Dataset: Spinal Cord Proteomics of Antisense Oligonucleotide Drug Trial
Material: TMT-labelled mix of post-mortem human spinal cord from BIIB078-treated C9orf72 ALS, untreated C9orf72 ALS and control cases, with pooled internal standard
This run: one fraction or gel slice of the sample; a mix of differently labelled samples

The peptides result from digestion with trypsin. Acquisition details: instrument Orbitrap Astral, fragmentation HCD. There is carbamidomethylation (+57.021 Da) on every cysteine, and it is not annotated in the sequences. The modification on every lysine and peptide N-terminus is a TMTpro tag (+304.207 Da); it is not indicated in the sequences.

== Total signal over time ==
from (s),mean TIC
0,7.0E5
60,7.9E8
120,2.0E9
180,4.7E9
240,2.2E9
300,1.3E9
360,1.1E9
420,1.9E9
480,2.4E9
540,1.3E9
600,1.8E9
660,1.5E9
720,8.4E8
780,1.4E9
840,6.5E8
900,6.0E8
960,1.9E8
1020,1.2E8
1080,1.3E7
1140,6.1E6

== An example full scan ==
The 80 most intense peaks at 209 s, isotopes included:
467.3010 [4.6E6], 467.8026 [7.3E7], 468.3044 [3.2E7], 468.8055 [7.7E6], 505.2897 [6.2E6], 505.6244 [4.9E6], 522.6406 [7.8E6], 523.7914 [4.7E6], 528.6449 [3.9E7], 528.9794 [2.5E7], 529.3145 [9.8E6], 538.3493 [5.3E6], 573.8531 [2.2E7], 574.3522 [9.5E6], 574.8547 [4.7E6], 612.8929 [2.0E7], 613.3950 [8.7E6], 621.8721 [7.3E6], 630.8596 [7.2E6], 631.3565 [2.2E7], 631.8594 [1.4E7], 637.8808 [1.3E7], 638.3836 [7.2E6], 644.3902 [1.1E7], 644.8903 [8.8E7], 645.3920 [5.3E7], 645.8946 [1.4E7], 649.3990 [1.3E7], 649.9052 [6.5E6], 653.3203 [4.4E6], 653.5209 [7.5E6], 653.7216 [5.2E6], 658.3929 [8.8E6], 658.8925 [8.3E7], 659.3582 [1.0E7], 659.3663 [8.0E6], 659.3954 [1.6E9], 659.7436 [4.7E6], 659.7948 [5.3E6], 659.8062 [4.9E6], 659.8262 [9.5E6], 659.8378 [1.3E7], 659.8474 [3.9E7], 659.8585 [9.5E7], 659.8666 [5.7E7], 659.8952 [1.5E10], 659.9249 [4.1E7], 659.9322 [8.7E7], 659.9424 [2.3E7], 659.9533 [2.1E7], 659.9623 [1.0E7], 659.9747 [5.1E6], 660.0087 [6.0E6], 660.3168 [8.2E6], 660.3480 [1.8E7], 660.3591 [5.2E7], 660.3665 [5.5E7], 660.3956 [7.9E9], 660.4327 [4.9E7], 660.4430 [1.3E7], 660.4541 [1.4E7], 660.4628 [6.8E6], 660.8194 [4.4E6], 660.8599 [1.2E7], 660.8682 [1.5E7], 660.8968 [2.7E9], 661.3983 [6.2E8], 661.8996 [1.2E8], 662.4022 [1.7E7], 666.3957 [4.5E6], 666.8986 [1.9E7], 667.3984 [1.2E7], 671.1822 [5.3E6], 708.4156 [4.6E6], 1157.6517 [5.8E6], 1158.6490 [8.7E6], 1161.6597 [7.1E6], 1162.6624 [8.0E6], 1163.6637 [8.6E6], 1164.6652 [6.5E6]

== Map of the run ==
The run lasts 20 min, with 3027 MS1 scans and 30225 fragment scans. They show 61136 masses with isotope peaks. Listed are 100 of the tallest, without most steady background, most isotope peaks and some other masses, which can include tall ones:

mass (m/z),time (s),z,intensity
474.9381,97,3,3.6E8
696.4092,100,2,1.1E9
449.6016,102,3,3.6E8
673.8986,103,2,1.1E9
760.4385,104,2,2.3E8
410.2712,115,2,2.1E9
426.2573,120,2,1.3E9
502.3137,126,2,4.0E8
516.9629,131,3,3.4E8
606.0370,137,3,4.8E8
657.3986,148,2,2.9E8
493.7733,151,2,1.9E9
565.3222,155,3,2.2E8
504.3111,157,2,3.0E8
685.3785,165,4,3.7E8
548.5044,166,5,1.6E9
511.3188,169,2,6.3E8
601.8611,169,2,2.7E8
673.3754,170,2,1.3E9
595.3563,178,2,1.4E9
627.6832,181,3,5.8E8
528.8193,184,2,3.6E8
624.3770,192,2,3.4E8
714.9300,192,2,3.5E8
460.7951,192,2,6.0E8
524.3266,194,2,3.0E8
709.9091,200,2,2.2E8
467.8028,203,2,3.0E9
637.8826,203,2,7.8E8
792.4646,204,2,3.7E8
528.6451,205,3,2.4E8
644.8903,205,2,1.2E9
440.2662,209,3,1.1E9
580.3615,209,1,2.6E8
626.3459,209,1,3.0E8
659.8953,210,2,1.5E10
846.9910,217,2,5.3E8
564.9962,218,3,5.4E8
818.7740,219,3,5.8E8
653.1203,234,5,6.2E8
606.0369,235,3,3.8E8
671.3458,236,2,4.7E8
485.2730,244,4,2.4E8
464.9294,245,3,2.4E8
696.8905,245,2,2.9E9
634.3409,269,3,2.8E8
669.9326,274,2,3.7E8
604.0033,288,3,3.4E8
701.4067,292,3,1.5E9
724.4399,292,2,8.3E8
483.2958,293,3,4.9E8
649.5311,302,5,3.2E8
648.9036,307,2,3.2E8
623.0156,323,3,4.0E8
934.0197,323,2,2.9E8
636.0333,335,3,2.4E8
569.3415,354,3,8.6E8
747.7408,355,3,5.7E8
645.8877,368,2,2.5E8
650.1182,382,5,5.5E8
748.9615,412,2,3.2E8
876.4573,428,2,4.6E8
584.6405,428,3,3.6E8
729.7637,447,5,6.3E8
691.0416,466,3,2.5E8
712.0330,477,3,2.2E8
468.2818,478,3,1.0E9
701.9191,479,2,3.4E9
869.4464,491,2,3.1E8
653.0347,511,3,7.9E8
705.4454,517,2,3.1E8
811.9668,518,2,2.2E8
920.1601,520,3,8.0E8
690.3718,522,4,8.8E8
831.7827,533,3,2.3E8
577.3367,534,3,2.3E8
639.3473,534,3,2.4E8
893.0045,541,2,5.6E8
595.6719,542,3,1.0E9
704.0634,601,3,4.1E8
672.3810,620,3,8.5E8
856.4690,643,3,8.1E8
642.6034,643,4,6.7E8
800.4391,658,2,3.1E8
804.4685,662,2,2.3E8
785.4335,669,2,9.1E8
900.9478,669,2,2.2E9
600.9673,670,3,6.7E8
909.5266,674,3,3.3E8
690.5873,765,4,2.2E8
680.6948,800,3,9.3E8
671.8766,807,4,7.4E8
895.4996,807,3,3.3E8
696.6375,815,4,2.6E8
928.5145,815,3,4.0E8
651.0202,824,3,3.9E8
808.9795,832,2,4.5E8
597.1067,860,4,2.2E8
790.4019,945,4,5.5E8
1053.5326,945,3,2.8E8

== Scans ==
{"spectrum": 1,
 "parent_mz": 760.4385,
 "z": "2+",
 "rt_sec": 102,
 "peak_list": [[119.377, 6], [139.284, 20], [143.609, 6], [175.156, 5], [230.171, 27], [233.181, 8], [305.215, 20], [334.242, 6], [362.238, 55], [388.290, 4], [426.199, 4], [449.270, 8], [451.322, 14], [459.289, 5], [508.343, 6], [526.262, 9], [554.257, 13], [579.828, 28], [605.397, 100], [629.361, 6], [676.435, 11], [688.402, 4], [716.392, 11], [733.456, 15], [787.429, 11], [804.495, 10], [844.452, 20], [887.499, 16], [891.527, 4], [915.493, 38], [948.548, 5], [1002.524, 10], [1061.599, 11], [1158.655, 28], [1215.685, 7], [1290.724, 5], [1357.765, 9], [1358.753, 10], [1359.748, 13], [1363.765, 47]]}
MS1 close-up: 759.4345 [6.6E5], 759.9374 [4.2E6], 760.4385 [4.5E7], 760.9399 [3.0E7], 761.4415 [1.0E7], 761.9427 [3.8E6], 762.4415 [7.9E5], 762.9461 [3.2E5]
Putative peptide: GPP(ox)GSAGAPGK
How sure: 0.90
Labelled peaks: cleaved tag 305.215, a1 334.242, b1 362.238, internal PP(ox)GSA 426.199, y1 451.322, b2 459.289, y2 508.343, y10^2 579.828, y3 605.397, b4 629.361, y4 676.435, a5 688.402, b5 716.392, y5 733.456, b6 787.429, y6 804.495, b7 844.452, a8 887.499, y7 891.527, b8 915.493, y8 948.548, y9 1061.599, y10 1158.655

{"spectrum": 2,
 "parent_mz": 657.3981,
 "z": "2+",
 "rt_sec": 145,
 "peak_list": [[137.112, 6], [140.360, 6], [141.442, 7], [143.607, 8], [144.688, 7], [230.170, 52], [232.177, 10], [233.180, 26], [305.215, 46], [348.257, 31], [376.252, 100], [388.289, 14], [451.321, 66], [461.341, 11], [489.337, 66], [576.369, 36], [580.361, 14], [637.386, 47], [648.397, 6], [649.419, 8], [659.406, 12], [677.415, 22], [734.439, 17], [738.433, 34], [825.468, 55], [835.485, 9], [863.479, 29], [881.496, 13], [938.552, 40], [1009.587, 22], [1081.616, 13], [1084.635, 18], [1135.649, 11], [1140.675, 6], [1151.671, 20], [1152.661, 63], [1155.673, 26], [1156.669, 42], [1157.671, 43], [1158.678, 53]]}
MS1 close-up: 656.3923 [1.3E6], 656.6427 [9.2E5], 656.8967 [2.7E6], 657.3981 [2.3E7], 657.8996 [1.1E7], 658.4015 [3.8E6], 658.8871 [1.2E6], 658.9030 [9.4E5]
Putative peptide: ALSTGEK
How sure: 0.99
Labelled peaks: cleaved tag 305.215, a1 348.257, b1 376.252, y1 451.321, a2 461.341, b2 489.337, b3 576.369, y2 580.361, y3 637.386, p-H2O^2 648.397, a4 649.419, b4-H2O 659.406, b4 677.415, b5 734.439, y4 738.433, y5 825.468, a6 835.485, b6 863.479, y6 938.552

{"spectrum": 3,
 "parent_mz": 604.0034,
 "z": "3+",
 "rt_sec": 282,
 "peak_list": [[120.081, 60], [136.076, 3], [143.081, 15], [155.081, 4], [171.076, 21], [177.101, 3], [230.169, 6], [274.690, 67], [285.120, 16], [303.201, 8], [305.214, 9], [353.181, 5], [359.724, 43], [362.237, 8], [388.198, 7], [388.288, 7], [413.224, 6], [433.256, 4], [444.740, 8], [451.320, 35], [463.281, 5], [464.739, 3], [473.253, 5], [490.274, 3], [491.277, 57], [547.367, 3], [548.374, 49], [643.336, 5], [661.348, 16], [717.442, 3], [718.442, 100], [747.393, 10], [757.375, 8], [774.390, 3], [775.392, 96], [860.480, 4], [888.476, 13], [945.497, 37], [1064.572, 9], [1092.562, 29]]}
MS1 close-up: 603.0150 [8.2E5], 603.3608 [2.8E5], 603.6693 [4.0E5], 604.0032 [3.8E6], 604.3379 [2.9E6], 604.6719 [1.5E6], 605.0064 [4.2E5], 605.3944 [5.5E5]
Putative peptide: GEP(ox)GNIGFP(ox)GPK
How sure: 0.75
Lower-ranked matches: none of these [0.25]
Labelled peaks: F immonium 120.081, internal P(ox)G-CO 143.081, internal GP 155.081, internal P(ox)G 171.076, y2^2 274.690, internal P(ox)GN 285.120, y3^2 303.201, cleaved tag 305.214, y4^2 359.724, b1 362.237, y5^2 433.256, y1 451.320, a2 463.281, b2 491.277, y2 548.374, b4-H2O 643.336, b4 661.348, y4 718.442, a5 747.393, b5-H2O 757.375, b5 775.392, a6 860.480, b6 888.476, b7 945.497, a8 1064.572, b8 1092.562

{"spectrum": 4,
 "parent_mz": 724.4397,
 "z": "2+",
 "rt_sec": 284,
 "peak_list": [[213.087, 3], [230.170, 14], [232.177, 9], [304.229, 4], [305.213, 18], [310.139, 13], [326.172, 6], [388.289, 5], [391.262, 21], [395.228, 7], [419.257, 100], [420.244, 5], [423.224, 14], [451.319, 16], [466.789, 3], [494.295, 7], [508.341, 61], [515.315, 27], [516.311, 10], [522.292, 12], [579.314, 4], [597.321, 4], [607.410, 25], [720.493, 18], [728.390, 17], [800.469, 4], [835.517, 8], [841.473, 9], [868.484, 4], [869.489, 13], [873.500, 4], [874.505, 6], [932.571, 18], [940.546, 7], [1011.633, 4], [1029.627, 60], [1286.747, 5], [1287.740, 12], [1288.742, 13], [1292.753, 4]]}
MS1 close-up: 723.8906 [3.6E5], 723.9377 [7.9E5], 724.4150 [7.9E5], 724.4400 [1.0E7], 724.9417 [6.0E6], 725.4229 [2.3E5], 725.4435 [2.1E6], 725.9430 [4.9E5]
Putative peptide: NPPDIVGK
How sure: 0.99
Labelled peaks: internal PD 213.087, cleaved tag 305.213, internal PPD 310.139, internal PDI 326.172, a1 391.262, b1 419.257, internal PPDI 423.224, y1 451.319, y6^2 466.789, y2 508.341, y7^2 515.315, b2 516.311, internal PPDIV 522.292, internal PPDIVG 579.314, y3 607.410, y4 720.493, b4 728.390, y5 835.517, b5 841.473, y6 932.571, b6 940.546, y7 1029.627

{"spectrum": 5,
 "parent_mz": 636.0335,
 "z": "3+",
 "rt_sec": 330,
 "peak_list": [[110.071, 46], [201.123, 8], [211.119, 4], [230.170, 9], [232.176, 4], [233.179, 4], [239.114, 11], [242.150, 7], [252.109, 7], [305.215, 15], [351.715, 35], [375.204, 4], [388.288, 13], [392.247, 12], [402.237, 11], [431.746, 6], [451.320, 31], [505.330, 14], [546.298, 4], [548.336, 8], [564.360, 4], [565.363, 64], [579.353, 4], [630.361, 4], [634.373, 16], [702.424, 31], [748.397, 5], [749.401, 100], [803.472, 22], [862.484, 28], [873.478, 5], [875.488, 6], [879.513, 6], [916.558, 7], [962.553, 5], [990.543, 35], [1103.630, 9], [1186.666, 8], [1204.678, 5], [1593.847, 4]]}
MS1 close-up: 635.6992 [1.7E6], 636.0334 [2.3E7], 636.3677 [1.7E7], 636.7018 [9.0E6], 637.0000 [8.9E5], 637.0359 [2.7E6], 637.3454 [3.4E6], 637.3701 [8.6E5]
Putative peptide: SLEDLQLTHNK
How sure: 0.99
Labelled peaks: H immonium 110.071, internal TH-CO 211.119, internal TH 239.114, internal LQ 242.150, internal HN 252.109, cleaved tag 305.215, y3^2 351.715, b1 392.247, y4^2 402.237, y1 451.320, b2 505.330, y2-NH3 548.336, y2 565.363, y7^2 579.353, p-NH3^3 630.361, b3 634.373, y3 702.424, b4 749.401, y4 803.472, b5 862.484, y5 916.558, a6 962.553, b6 990.543, b7 1103.630, b8-H2O 1186.666, b8 1204.678

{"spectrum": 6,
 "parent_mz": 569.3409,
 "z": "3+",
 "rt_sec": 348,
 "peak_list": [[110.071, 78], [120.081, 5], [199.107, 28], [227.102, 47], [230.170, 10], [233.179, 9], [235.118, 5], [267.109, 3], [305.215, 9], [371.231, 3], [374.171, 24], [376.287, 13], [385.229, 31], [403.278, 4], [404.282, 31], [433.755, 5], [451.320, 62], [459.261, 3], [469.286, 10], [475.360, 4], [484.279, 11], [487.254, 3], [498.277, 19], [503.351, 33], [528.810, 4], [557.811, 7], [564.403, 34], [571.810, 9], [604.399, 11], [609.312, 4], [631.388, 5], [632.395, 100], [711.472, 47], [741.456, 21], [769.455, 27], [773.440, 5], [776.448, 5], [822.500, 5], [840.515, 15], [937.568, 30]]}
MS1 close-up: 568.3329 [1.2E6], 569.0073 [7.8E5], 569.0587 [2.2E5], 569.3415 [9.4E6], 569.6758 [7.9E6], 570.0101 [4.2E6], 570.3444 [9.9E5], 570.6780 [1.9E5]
Putative peptide: VVEHPEFLK
How sure: 0.99
Labelled peaks: H immonium 110.071, F immonium 120.081, internal PE-CO 199.107, internal PE 227.102, internal HP 235.118, internal EH 267.109, cleaved tag 305.215, internal PEF 374.171, a1 376.287, b4^2 385.229, b1 404.282, b5^2 433.755, y1 451.320, y5^2 469.286, a2 475.360, internal PEFL 487.254, b6^2 498.277, b2 503.351, y6-H2O^2 528.810, y2 564.403, b7^2 571.810, a3 604.399, b3 632.395, y3 711.472, a4 741.456, b4 769.455, y4-H2O 822.500, y4 840.515, y5 937.568

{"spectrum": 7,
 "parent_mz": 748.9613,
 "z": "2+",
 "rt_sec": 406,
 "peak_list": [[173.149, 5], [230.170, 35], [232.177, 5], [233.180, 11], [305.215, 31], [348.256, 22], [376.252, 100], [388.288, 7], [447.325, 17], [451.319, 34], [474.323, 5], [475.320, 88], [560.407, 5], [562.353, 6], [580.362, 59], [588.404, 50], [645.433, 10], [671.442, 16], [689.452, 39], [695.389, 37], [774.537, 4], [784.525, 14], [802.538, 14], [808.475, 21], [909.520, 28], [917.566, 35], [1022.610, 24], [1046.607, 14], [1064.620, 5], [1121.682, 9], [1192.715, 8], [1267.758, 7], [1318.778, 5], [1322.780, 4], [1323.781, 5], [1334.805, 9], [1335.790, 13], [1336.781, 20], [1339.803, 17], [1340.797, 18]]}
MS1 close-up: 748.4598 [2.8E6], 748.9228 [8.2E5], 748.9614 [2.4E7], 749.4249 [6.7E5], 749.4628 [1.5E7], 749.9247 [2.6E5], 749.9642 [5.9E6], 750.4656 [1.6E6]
Putative peptide: AVLTIDEK
How sure: 0.99
Labelled peaks: cleaved tag 305.215, a1 348.256, b1 376.252, a2 447.325, y1 451.319, b2 475.320, a3 560.407, y2-H2O 562.353, y2 580.362, b3 588.404, b4-H2O 671.442, b4 689.452, y3 695.389, a5 774.537, b5-H2O 784.525, b5 802.538, y4 808.475, y5 909.520, b6 917.566, y6 1022.610, b7 1046.607, y7 1121.682

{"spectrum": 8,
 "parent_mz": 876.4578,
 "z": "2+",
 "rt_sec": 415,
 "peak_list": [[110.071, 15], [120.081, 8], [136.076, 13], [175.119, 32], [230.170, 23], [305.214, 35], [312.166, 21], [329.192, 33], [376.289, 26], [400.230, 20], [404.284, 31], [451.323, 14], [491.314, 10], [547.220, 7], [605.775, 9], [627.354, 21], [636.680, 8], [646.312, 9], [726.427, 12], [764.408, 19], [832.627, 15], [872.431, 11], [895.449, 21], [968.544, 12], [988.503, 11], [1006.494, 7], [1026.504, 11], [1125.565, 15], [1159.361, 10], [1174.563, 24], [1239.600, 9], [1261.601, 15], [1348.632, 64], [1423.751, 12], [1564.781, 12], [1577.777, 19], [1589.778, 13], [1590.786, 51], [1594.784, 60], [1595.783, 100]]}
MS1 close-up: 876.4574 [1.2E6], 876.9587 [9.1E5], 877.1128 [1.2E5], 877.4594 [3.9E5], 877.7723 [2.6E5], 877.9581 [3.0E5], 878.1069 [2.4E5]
Putative peptide: VSSGEMMVGGLAPGR
How sure: 0.99
Labelled peaks: y1 175.119, cleaved tag 305.214, y3-NH3 312.166, y3 329.192, a1 376.289, y4 400.230, b1 404.284, b2 491.314, y7 627.354, y8 726.427, b5 764.408, b6 895.449, y10 988.503, b7 1026.504, b8 1125.565, y12 1174.563, b10 1239.600, y13 1261.601, y14 1348.632, b14 1577.777

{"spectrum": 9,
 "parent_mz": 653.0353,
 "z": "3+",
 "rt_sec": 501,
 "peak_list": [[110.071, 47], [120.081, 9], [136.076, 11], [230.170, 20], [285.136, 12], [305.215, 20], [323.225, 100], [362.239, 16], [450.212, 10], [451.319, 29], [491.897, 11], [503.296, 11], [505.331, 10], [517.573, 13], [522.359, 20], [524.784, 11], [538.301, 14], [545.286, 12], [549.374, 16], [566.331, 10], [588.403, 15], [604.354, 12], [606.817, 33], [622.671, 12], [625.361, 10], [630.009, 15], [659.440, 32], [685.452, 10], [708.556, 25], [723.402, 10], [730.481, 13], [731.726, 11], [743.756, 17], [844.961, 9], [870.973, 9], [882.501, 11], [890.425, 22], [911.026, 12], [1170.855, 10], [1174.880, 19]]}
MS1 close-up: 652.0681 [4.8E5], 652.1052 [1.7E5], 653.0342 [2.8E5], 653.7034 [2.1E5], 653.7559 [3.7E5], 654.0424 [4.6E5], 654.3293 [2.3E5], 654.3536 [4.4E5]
Putative peptide: GILAADESVGSMAK
How sure: 0.90
Labelled peaks: cleaved tag 305.215, b1 362.239, y1 451.319, y2-NH3 505.331, y2 522.359, b3 588.403, b4 659.440, y4-NH3 723.402, b5 730.481

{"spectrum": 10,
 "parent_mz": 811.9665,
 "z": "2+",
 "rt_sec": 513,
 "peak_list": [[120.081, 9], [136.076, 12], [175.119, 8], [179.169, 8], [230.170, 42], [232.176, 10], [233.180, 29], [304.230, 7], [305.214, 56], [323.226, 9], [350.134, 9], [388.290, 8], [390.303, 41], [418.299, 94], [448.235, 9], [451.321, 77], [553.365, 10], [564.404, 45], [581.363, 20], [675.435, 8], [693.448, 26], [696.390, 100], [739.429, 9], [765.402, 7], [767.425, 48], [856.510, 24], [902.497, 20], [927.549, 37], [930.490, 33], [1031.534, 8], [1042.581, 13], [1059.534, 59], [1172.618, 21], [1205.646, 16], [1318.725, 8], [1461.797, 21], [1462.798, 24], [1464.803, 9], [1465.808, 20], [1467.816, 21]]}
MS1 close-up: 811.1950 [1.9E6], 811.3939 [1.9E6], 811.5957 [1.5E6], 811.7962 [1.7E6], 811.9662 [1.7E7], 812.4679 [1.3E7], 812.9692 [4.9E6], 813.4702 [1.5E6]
Putative peptide: LYDAYELK
How sure: 0.99
Labelled peaks: Y immonium 136.076, cleaved tag 305.214, internal YDA 350.134, a1 390.303, b1 418.299, y1 451.321, a2 553.365, y2 564.404, b2 581.363, y3-H2O 675.435, y3 693.448, b3 696.390, a4 739.429, b4 767.425, y4 856.510, a5 902.497, y5 927.549, b5 930.490, a6 1031.534, y6 1042.581, b6 1059.534, b7 1172.618, y7 1205.646

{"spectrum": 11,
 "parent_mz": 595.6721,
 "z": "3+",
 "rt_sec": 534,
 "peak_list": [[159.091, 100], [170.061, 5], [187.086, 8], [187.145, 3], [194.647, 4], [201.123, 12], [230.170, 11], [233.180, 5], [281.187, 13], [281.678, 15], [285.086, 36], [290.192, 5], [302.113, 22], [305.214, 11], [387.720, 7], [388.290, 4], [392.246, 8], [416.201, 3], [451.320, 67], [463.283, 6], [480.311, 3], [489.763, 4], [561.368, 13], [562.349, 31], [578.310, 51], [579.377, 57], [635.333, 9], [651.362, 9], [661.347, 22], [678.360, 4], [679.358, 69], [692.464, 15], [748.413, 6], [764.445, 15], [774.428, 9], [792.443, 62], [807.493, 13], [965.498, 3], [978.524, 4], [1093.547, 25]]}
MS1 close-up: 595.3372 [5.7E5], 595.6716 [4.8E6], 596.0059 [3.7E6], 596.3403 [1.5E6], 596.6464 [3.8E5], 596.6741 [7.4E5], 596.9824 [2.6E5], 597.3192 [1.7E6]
Putative peptide: SADTLWDIQK
How sure: 0.99
Labelled peaks: W immonium 159.091, y2-NH3^2 281.678, y2^2 290.192, internal WD 302.113, cleaved tag 305.214, b1 392.246, y1 451.320, b2 463.283, y2-H2O 561.368, y2-NH3 562.349, b3 578.310, y2 579.377, a4 651.362, b4-H2O 661.347, b4 679.358, y3 692.464, a5 764.445, b5-H2O 774.428, b5 792.443, y4 807.493, b6 978.524, b7 1093.547

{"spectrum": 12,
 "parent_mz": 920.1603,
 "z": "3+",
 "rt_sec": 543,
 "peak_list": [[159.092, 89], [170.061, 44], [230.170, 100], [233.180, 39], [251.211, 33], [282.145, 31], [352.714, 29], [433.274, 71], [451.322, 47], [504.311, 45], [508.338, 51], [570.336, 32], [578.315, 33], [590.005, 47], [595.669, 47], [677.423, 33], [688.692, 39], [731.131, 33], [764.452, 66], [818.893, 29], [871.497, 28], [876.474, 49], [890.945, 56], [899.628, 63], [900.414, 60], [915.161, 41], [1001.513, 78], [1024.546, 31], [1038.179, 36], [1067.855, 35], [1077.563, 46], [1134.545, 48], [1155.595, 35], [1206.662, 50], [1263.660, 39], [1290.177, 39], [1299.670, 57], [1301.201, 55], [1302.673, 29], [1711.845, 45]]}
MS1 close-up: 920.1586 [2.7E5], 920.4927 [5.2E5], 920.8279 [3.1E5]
Putative peptide: QATVGDINTERPGMLDFTGK
How sure: 0.90
Labelled peaks: b1 433.274, y1 451.322, b2 504.311, y2 508.338, y8-NH3^2 578.315, y5 871.497, b6 876.474, y17^2 1077.563, y8-NH3 1155.595

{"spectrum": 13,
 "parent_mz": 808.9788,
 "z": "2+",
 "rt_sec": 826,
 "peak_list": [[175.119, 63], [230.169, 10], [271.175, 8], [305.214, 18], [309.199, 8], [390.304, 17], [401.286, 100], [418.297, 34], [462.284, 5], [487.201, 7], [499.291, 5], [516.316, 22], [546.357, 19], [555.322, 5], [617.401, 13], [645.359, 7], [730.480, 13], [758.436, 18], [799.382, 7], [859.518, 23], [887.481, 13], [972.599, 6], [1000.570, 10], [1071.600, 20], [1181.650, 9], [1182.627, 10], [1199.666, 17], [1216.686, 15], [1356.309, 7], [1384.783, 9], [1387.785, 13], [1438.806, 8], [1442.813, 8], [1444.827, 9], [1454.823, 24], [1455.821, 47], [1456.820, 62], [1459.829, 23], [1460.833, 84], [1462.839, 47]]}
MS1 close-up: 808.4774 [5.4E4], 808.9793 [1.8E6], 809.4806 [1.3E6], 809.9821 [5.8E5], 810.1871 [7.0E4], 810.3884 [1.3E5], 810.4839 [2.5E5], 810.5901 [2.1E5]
Putative peptide: IQAIELEDLLR
How sure: 0.99
Labelled peaks: y1 175.119, y2-NH3 271.175, cleaved tag 305.214, a1 390.304, y3 401.286, b1 418.297, internal ELED 487.201, y4-NH3 499.291, y4 516.316, b2 546.357, b3 617.401, y5 645.359, b4 730.480, y6 758.436, b5 859.518, y7 887.481, b6 972.599, y8 1000.570, y9 1071.600, y10-H2O 1181.650, y10-NH3 1182.627, y10 1199.666, b8 1216.686

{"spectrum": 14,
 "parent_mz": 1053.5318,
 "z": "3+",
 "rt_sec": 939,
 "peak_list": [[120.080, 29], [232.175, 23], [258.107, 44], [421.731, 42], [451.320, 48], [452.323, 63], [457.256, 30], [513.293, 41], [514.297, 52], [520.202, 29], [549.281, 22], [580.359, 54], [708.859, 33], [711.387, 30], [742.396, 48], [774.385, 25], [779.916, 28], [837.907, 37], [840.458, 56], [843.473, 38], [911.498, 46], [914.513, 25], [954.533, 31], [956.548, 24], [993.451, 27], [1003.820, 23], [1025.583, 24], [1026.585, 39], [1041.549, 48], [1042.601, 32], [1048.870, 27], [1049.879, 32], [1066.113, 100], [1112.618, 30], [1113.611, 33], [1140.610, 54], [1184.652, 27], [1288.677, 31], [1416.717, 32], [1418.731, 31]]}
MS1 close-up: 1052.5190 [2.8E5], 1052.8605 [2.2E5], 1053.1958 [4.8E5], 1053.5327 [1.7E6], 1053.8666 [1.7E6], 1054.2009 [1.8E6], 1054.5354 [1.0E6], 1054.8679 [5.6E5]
Putative peptide: LCYVALDFEQEMATAASSSSLEK
How sure: 0.90
Labelled peaks: F immonium 120.080, y1 451.320, y2 580.359, b4 840.458, b5 911.498, y6 954.533, y8 1112.618

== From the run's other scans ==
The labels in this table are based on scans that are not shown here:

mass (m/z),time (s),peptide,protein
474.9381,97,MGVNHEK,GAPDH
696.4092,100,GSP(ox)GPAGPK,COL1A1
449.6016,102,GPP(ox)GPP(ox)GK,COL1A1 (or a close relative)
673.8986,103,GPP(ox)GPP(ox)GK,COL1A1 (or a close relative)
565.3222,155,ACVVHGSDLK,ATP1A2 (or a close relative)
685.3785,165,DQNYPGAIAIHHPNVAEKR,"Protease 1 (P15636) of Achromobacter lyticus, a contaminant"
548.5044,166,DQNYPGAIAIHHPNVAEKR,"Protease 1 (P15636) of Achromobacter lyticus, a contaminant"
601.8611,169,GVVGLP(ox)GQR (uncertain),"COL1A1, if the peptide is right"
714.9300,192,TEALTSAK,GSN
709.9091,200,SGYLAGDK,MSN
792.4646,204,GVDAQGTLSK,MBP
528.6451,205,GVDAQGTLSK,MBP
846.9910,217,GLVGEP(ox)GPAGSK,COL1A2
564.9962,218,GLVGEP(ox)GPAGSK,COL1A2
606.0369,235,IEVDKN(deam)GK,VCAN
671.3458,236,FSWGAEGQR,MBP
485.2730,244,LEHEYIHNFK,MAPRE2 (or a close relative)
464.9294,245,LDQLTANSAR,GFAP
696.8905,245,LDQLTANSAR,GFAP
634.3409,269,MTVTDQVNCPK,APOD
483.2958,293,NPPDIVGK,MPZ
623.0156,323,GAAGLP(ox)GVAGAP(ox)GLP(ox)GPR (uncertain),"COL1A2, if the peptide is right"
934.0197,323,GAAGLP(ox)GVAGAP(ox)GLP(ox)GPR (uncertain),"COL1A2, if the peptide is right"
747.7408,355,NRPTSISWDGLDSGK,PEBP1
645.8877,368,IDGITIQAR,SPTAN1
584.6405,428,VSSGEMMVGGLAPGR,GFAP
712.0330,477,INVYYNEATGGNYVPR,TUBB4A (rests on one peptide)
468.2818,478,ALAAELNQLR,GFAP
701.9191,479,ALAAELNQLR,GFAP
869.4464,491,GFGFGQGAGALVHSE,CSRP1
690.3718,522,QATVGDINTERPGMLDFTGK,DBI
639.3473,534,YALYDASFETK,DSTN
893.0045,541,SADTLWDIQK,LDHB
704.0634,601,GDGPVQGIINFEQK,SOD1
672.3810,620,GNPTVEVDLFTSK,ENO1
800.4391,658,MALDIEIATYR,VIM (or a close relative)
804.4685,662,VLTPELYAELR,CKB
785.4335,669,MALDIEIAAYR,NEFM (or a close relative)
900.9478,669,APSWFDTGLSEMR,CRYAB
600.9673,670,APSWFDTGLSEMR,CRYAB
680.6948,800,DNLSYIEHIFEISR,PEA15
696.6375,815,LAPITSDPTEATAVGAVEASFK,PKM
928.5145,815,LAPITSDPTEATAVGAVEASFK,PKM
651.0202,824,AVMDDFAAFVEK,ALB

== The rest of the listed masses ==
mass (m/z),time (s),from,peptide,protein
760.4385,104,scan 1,GPP(ox)GSAGAPGK,COL1A1
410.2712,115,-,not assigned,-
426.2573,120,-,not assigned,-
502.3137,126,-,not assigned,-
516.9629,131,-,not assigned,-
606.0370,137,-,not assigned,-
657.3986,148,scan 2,ALSTGEK,PPIA (or a close relative)
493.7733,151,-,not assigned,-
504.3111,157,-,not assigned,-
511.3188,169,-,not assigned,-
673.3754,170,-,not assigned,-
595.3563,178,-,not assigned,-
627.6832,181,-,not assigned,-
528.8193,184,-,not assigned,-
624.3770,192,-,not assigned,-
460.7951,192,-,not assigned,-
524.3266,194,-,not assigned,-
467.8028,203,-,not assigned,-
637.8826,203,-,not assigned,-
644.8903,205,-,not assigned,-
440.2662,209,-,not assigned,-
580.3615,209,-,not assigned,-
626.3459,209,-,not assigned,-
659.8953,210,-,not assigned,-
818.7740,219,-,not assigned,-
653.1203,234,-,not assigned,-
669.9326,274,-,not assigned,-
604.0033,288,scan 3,GEP(ox)GNIGFP(ox)GPK (uncertain),"COL1A2, if the peptide is right"
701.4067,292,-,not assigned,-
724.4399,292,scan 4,NPPDIVGK,MPZ
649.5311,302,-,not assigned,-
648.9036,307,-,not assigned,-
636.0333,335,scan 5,SLEDLQLTHNK,LUM
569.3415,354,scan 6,VVEHPEFLK,GSN
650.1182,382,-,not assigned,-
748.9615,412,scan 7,AVLTIDEK,SERPINA1 (or a close relative)
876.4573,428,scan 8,VSSGEMMVGGLAPGR,GFAP
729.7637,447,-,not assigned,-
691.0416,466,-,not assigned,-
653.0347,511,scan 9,GILAADESVGSMAK,ALDOC
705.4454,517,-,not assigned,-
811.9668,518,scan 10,LYDAYELK,ANXA5
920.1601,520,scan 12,QATVGDINTERPGMLDFTGK,DBI
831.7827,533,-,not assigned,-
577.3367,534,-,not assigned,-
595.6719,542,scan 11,SADTLWDIQK,LDHB
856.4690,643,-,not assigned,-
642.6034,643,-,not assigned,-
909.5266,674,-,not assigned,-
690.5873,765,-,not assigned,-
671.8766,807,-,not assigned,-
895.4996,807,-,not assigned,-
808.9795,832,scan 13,IQAIELEDLLR,BGN
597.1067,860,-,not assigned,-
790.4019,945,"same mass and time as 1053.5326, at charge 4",LCYVALDFEQEMATAASSSSLEK,ACTB (or a close relative)
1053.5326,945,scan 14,LCYVALDFEQEMATAASSSSLEK,ACTB (or a close relative)

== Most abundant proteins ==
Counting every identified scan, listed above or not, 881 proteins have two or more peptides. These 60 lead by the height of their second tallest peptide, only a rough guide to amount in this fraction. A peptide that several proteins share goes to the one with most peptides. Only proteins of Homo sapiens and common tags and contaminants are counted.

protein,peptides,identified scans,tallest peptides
"Glial fibrillary acidic protein (GFAP, P14136)",55,101,3.4E9 2.9E9 4.6E8
"Collagen alpha-1(I) chain (COL1A1, P02452)",16,27,1.1E9 1.1E9 2.7E8
"Collagen alpha-2(I) chain (COL1A2, P08123)",12,20,5.4E8 4.0E8 3.4E8
"Myelin basic protein (MBP, P02686)",20,55,4.7E8 3.7E8 1.5E8
"Gelsolin (GSN, P06396)",8,19,8.6E8 3.5E8 1.5E8
"Actin, cytoplasmic 1 (ACTB, P60709) (or a close relative)",16,29,2.8E8 2.6E8 3.1E7
"Plectin (PLEC, Q15149)",28,49,2.0E8 1.6E8 1.2E8
"Serotransferrin (TF, P02787)",7,10,2.0E8 1.5E8 5.2E6
"Albumin (ALB, P02768)",23,44,3.9E8 1.4E8 1.3E8
"Annexin A5 (ANXA5, P08758)",8,13,2.2E8 1.3E8 1.4E7
"Lumican (LUM, P51884)",3,8,2.4E8 1.2E8 7.1E5
"Neurofilament medium polypeptide (NEFM, P07197)",16,29,9.1E8 1.1E8 2.0E7
"L-lactate dehydrogenase B chain (LDHB, P07195)",8,14,1.0E9 1.1E8 4.0E6
"Creatine kinase B-type (CKB, P12277)",8,15,2.3E8 1.0E8 6.7E6
"Eukaryotic initiation factor 4A-II (EIF4A2, Q14240)",5,10,1.4E8 9.6E7 2.0E7
"Apolipoprotein D (APOD, P05090)",3,15,2.8E8 9.4E7 5.2E5
"Biglycan (BGN, P21810)",5,12,4.5E8 8.4E7 3.4E6
"Cytosolic non-specific dipeptidase (CNDP2, Q96KP4)",7,9,1.6E8 7.9E7 8.0E6
"Glyceraldehyde-3-phosphate dehydrogenase (GAPDH, P04406)",18,28,3.6E8 7.6E7 7.1E7
"Complement C4-A (C4A, P0C0L4) (or a close relative)",6,12,8.0E7 6.6E7 2.9E7
"Endoplasmin (HSP90B1, P14625)",5,8,6.9E7 6.6E7 4.0E6
"Ras-related protein Rab-1A (RAB1A, P62820)",4,6,7.1E7 6.6E7 1.9E6
"Protease 1 (P15636, Achromobacter lyticus), a common contaminant",11,23,1.6E9 5.6E7 4.1E7
"Myelin protein P0 (MPZ, P25189)",7,14,8.3E8 5.6E7 8.4E6
"Transketolase (TKT, P29401)",7,19,2.1E8 5.3E7 2.7E7
"Moesin (MSN, P26038)",6,11,2.2E8 4.8E7 1.8E7
"Spectrin beta chain, non-erythrocytic 1 (SPTBN1, Q01082)",23,33,6.3E7 4.7E7 4.3E7
"Delta-1-pyrroline-5-carboxylate dehydrogenase, mitochondrial (ALDH4A1, P30038)",6,9,9.8E7 4.7E7 3.3E6
"Alpha-enolase (ENO1, P06733)",13,17,8.5E8 4.4E7 1.2E7
"Versican core protein (VCAN, P13611)",8,13,3.8E8 4.1E7 9.8E6
"Succinyl-CoA:3-ketoacid coenzyme A transferase 1, mitochondrial (OXCT1, P55809)",3,5,4.5E7 3.7E7 2.2E6
"Hemoglobin subunit beta (HBB, P68871)",12,21,7.0E7 3.6E7 3.1E7
"Pyruvate kinase PKM (PKM, P14618)",15,20,4.0E8 3.3E7 1.1E7
"Peptidyl-prolyl cis-trans isomerase A (PPIA, P62937)",5,8,2.9E8 3.2E7 1.4E7
"Myosin-9 (MYH9, P35579)",3,7,5.0E7 3.2E7 3.3E5
"Cytoplasmic dynein 1 heavy chain 1 (DYNC1H1, Q14204)",28,37,6.2E7 3.0E7 2.5E7
"Alpha-crystallin B chain (CRYAB, P02511)",11,23,2.2E9 3.0E7 2.1E7
"ATP synthase F(1) complex subunit beta, mitochondrial (ATP5F1B, P06576)",8,9,3.0E7 2.9E7 1.1E7
"Tubulin alpha-1A chain (TUBA1A, Q71U36) (or a close relative)",23,35,6.8E7 2.8E7 1.6E7
"Heat shock-related 70 kDa protein 2 (HSPA2, P54652)",3,5,5.3E7 2.8E7 1.1E5
"Catechol O-methyltransferase (COMT, P21964)",3,4,4.9E7 2.8E7 1.2E6
"S-formylglutathione hydrolase (ESD, P10768)",3,5,3.3E7 2.7E7 1.9E6
"Neurofilament heavy polypeptide (NEFH, P12036)",9,14,1.5E8 2.6E7 1.6E7
"Aflatoxin B1 aldehyde reductase member 2 (AKR7A2, O43488)",4,5,3.2E7 2.6E7 2.7E6
"AP-2 complex subunit beta (AP2B1, P63010)",2,4,4.2E7 2.5E7
"Solute carrier family 25 member 3 (SLC25A3, Q00325)",3,5,3.8E7 2.4E7 6.4E5
"2',3'-cyclic-nucleotide 3'-phosphodiesterase (CNP, P09543)",18,23,2.9E7 2.3E7 1.5E7
"Endoplasmic reticulum chaperone BiP (HSPA5, P11021)",7,10,3.4E7 2.3E7 1.9E7
"Glycerol-3-phosphate dehydrogenase [NAD(+)], cytoplasmic (GPD1, P21695)",4,5,3.1E7 2.3E7 8.4E5
"NAD-dependent protein deacetylase sirtuin-2 (SIRT2, Q8IXJ6)",5,6,3.2E7 2.2E7 1.5E6
"2-oxoglutarate dehydrogenase complex component E1 (OGDH, Q02218)",4,5,5.5E7 2.2E7 1.1E7
"Hydroxyacyl-coenzyme A dehydrogenase, mitochondrial (HADH, Q16836)",3,3,1.6E8 2.2E7 0
"Thioredoxin-dependent peroxide reductase, mitochondrial (PRDX3, P30048)",2,6,1.4E8 2.1E7
"Collagen alpha-1(III) chain (COL3A1, P02461)",4,4,8.0E7 2.1E7 7.9E5
"Filamin-C (FLNC, Q14315)",13,19,1.1E8 2.0E7 1.7E7
"Clathrin heavy chain 1 (CLTC, Q00610)",11,17,4.7E7 2.0E7 1.4E7
"Putative hydrolase DDAH2 (DDAH2, O95865)",6,8,4.2E7 1.9E7 1.4E6
"Fatty acid synthase (FASN, P49327)",5,6,2.5E7 1.9E7 2.1E6
"Alpha-actinin-4 (ACTN4, O43707)",5,5,2.2E7 1.9E7 1.6E7
"Tubulin alpha-1B chain (TUBA1B, P68363) (or a close relative)",2,3,2.5E7 1.8E7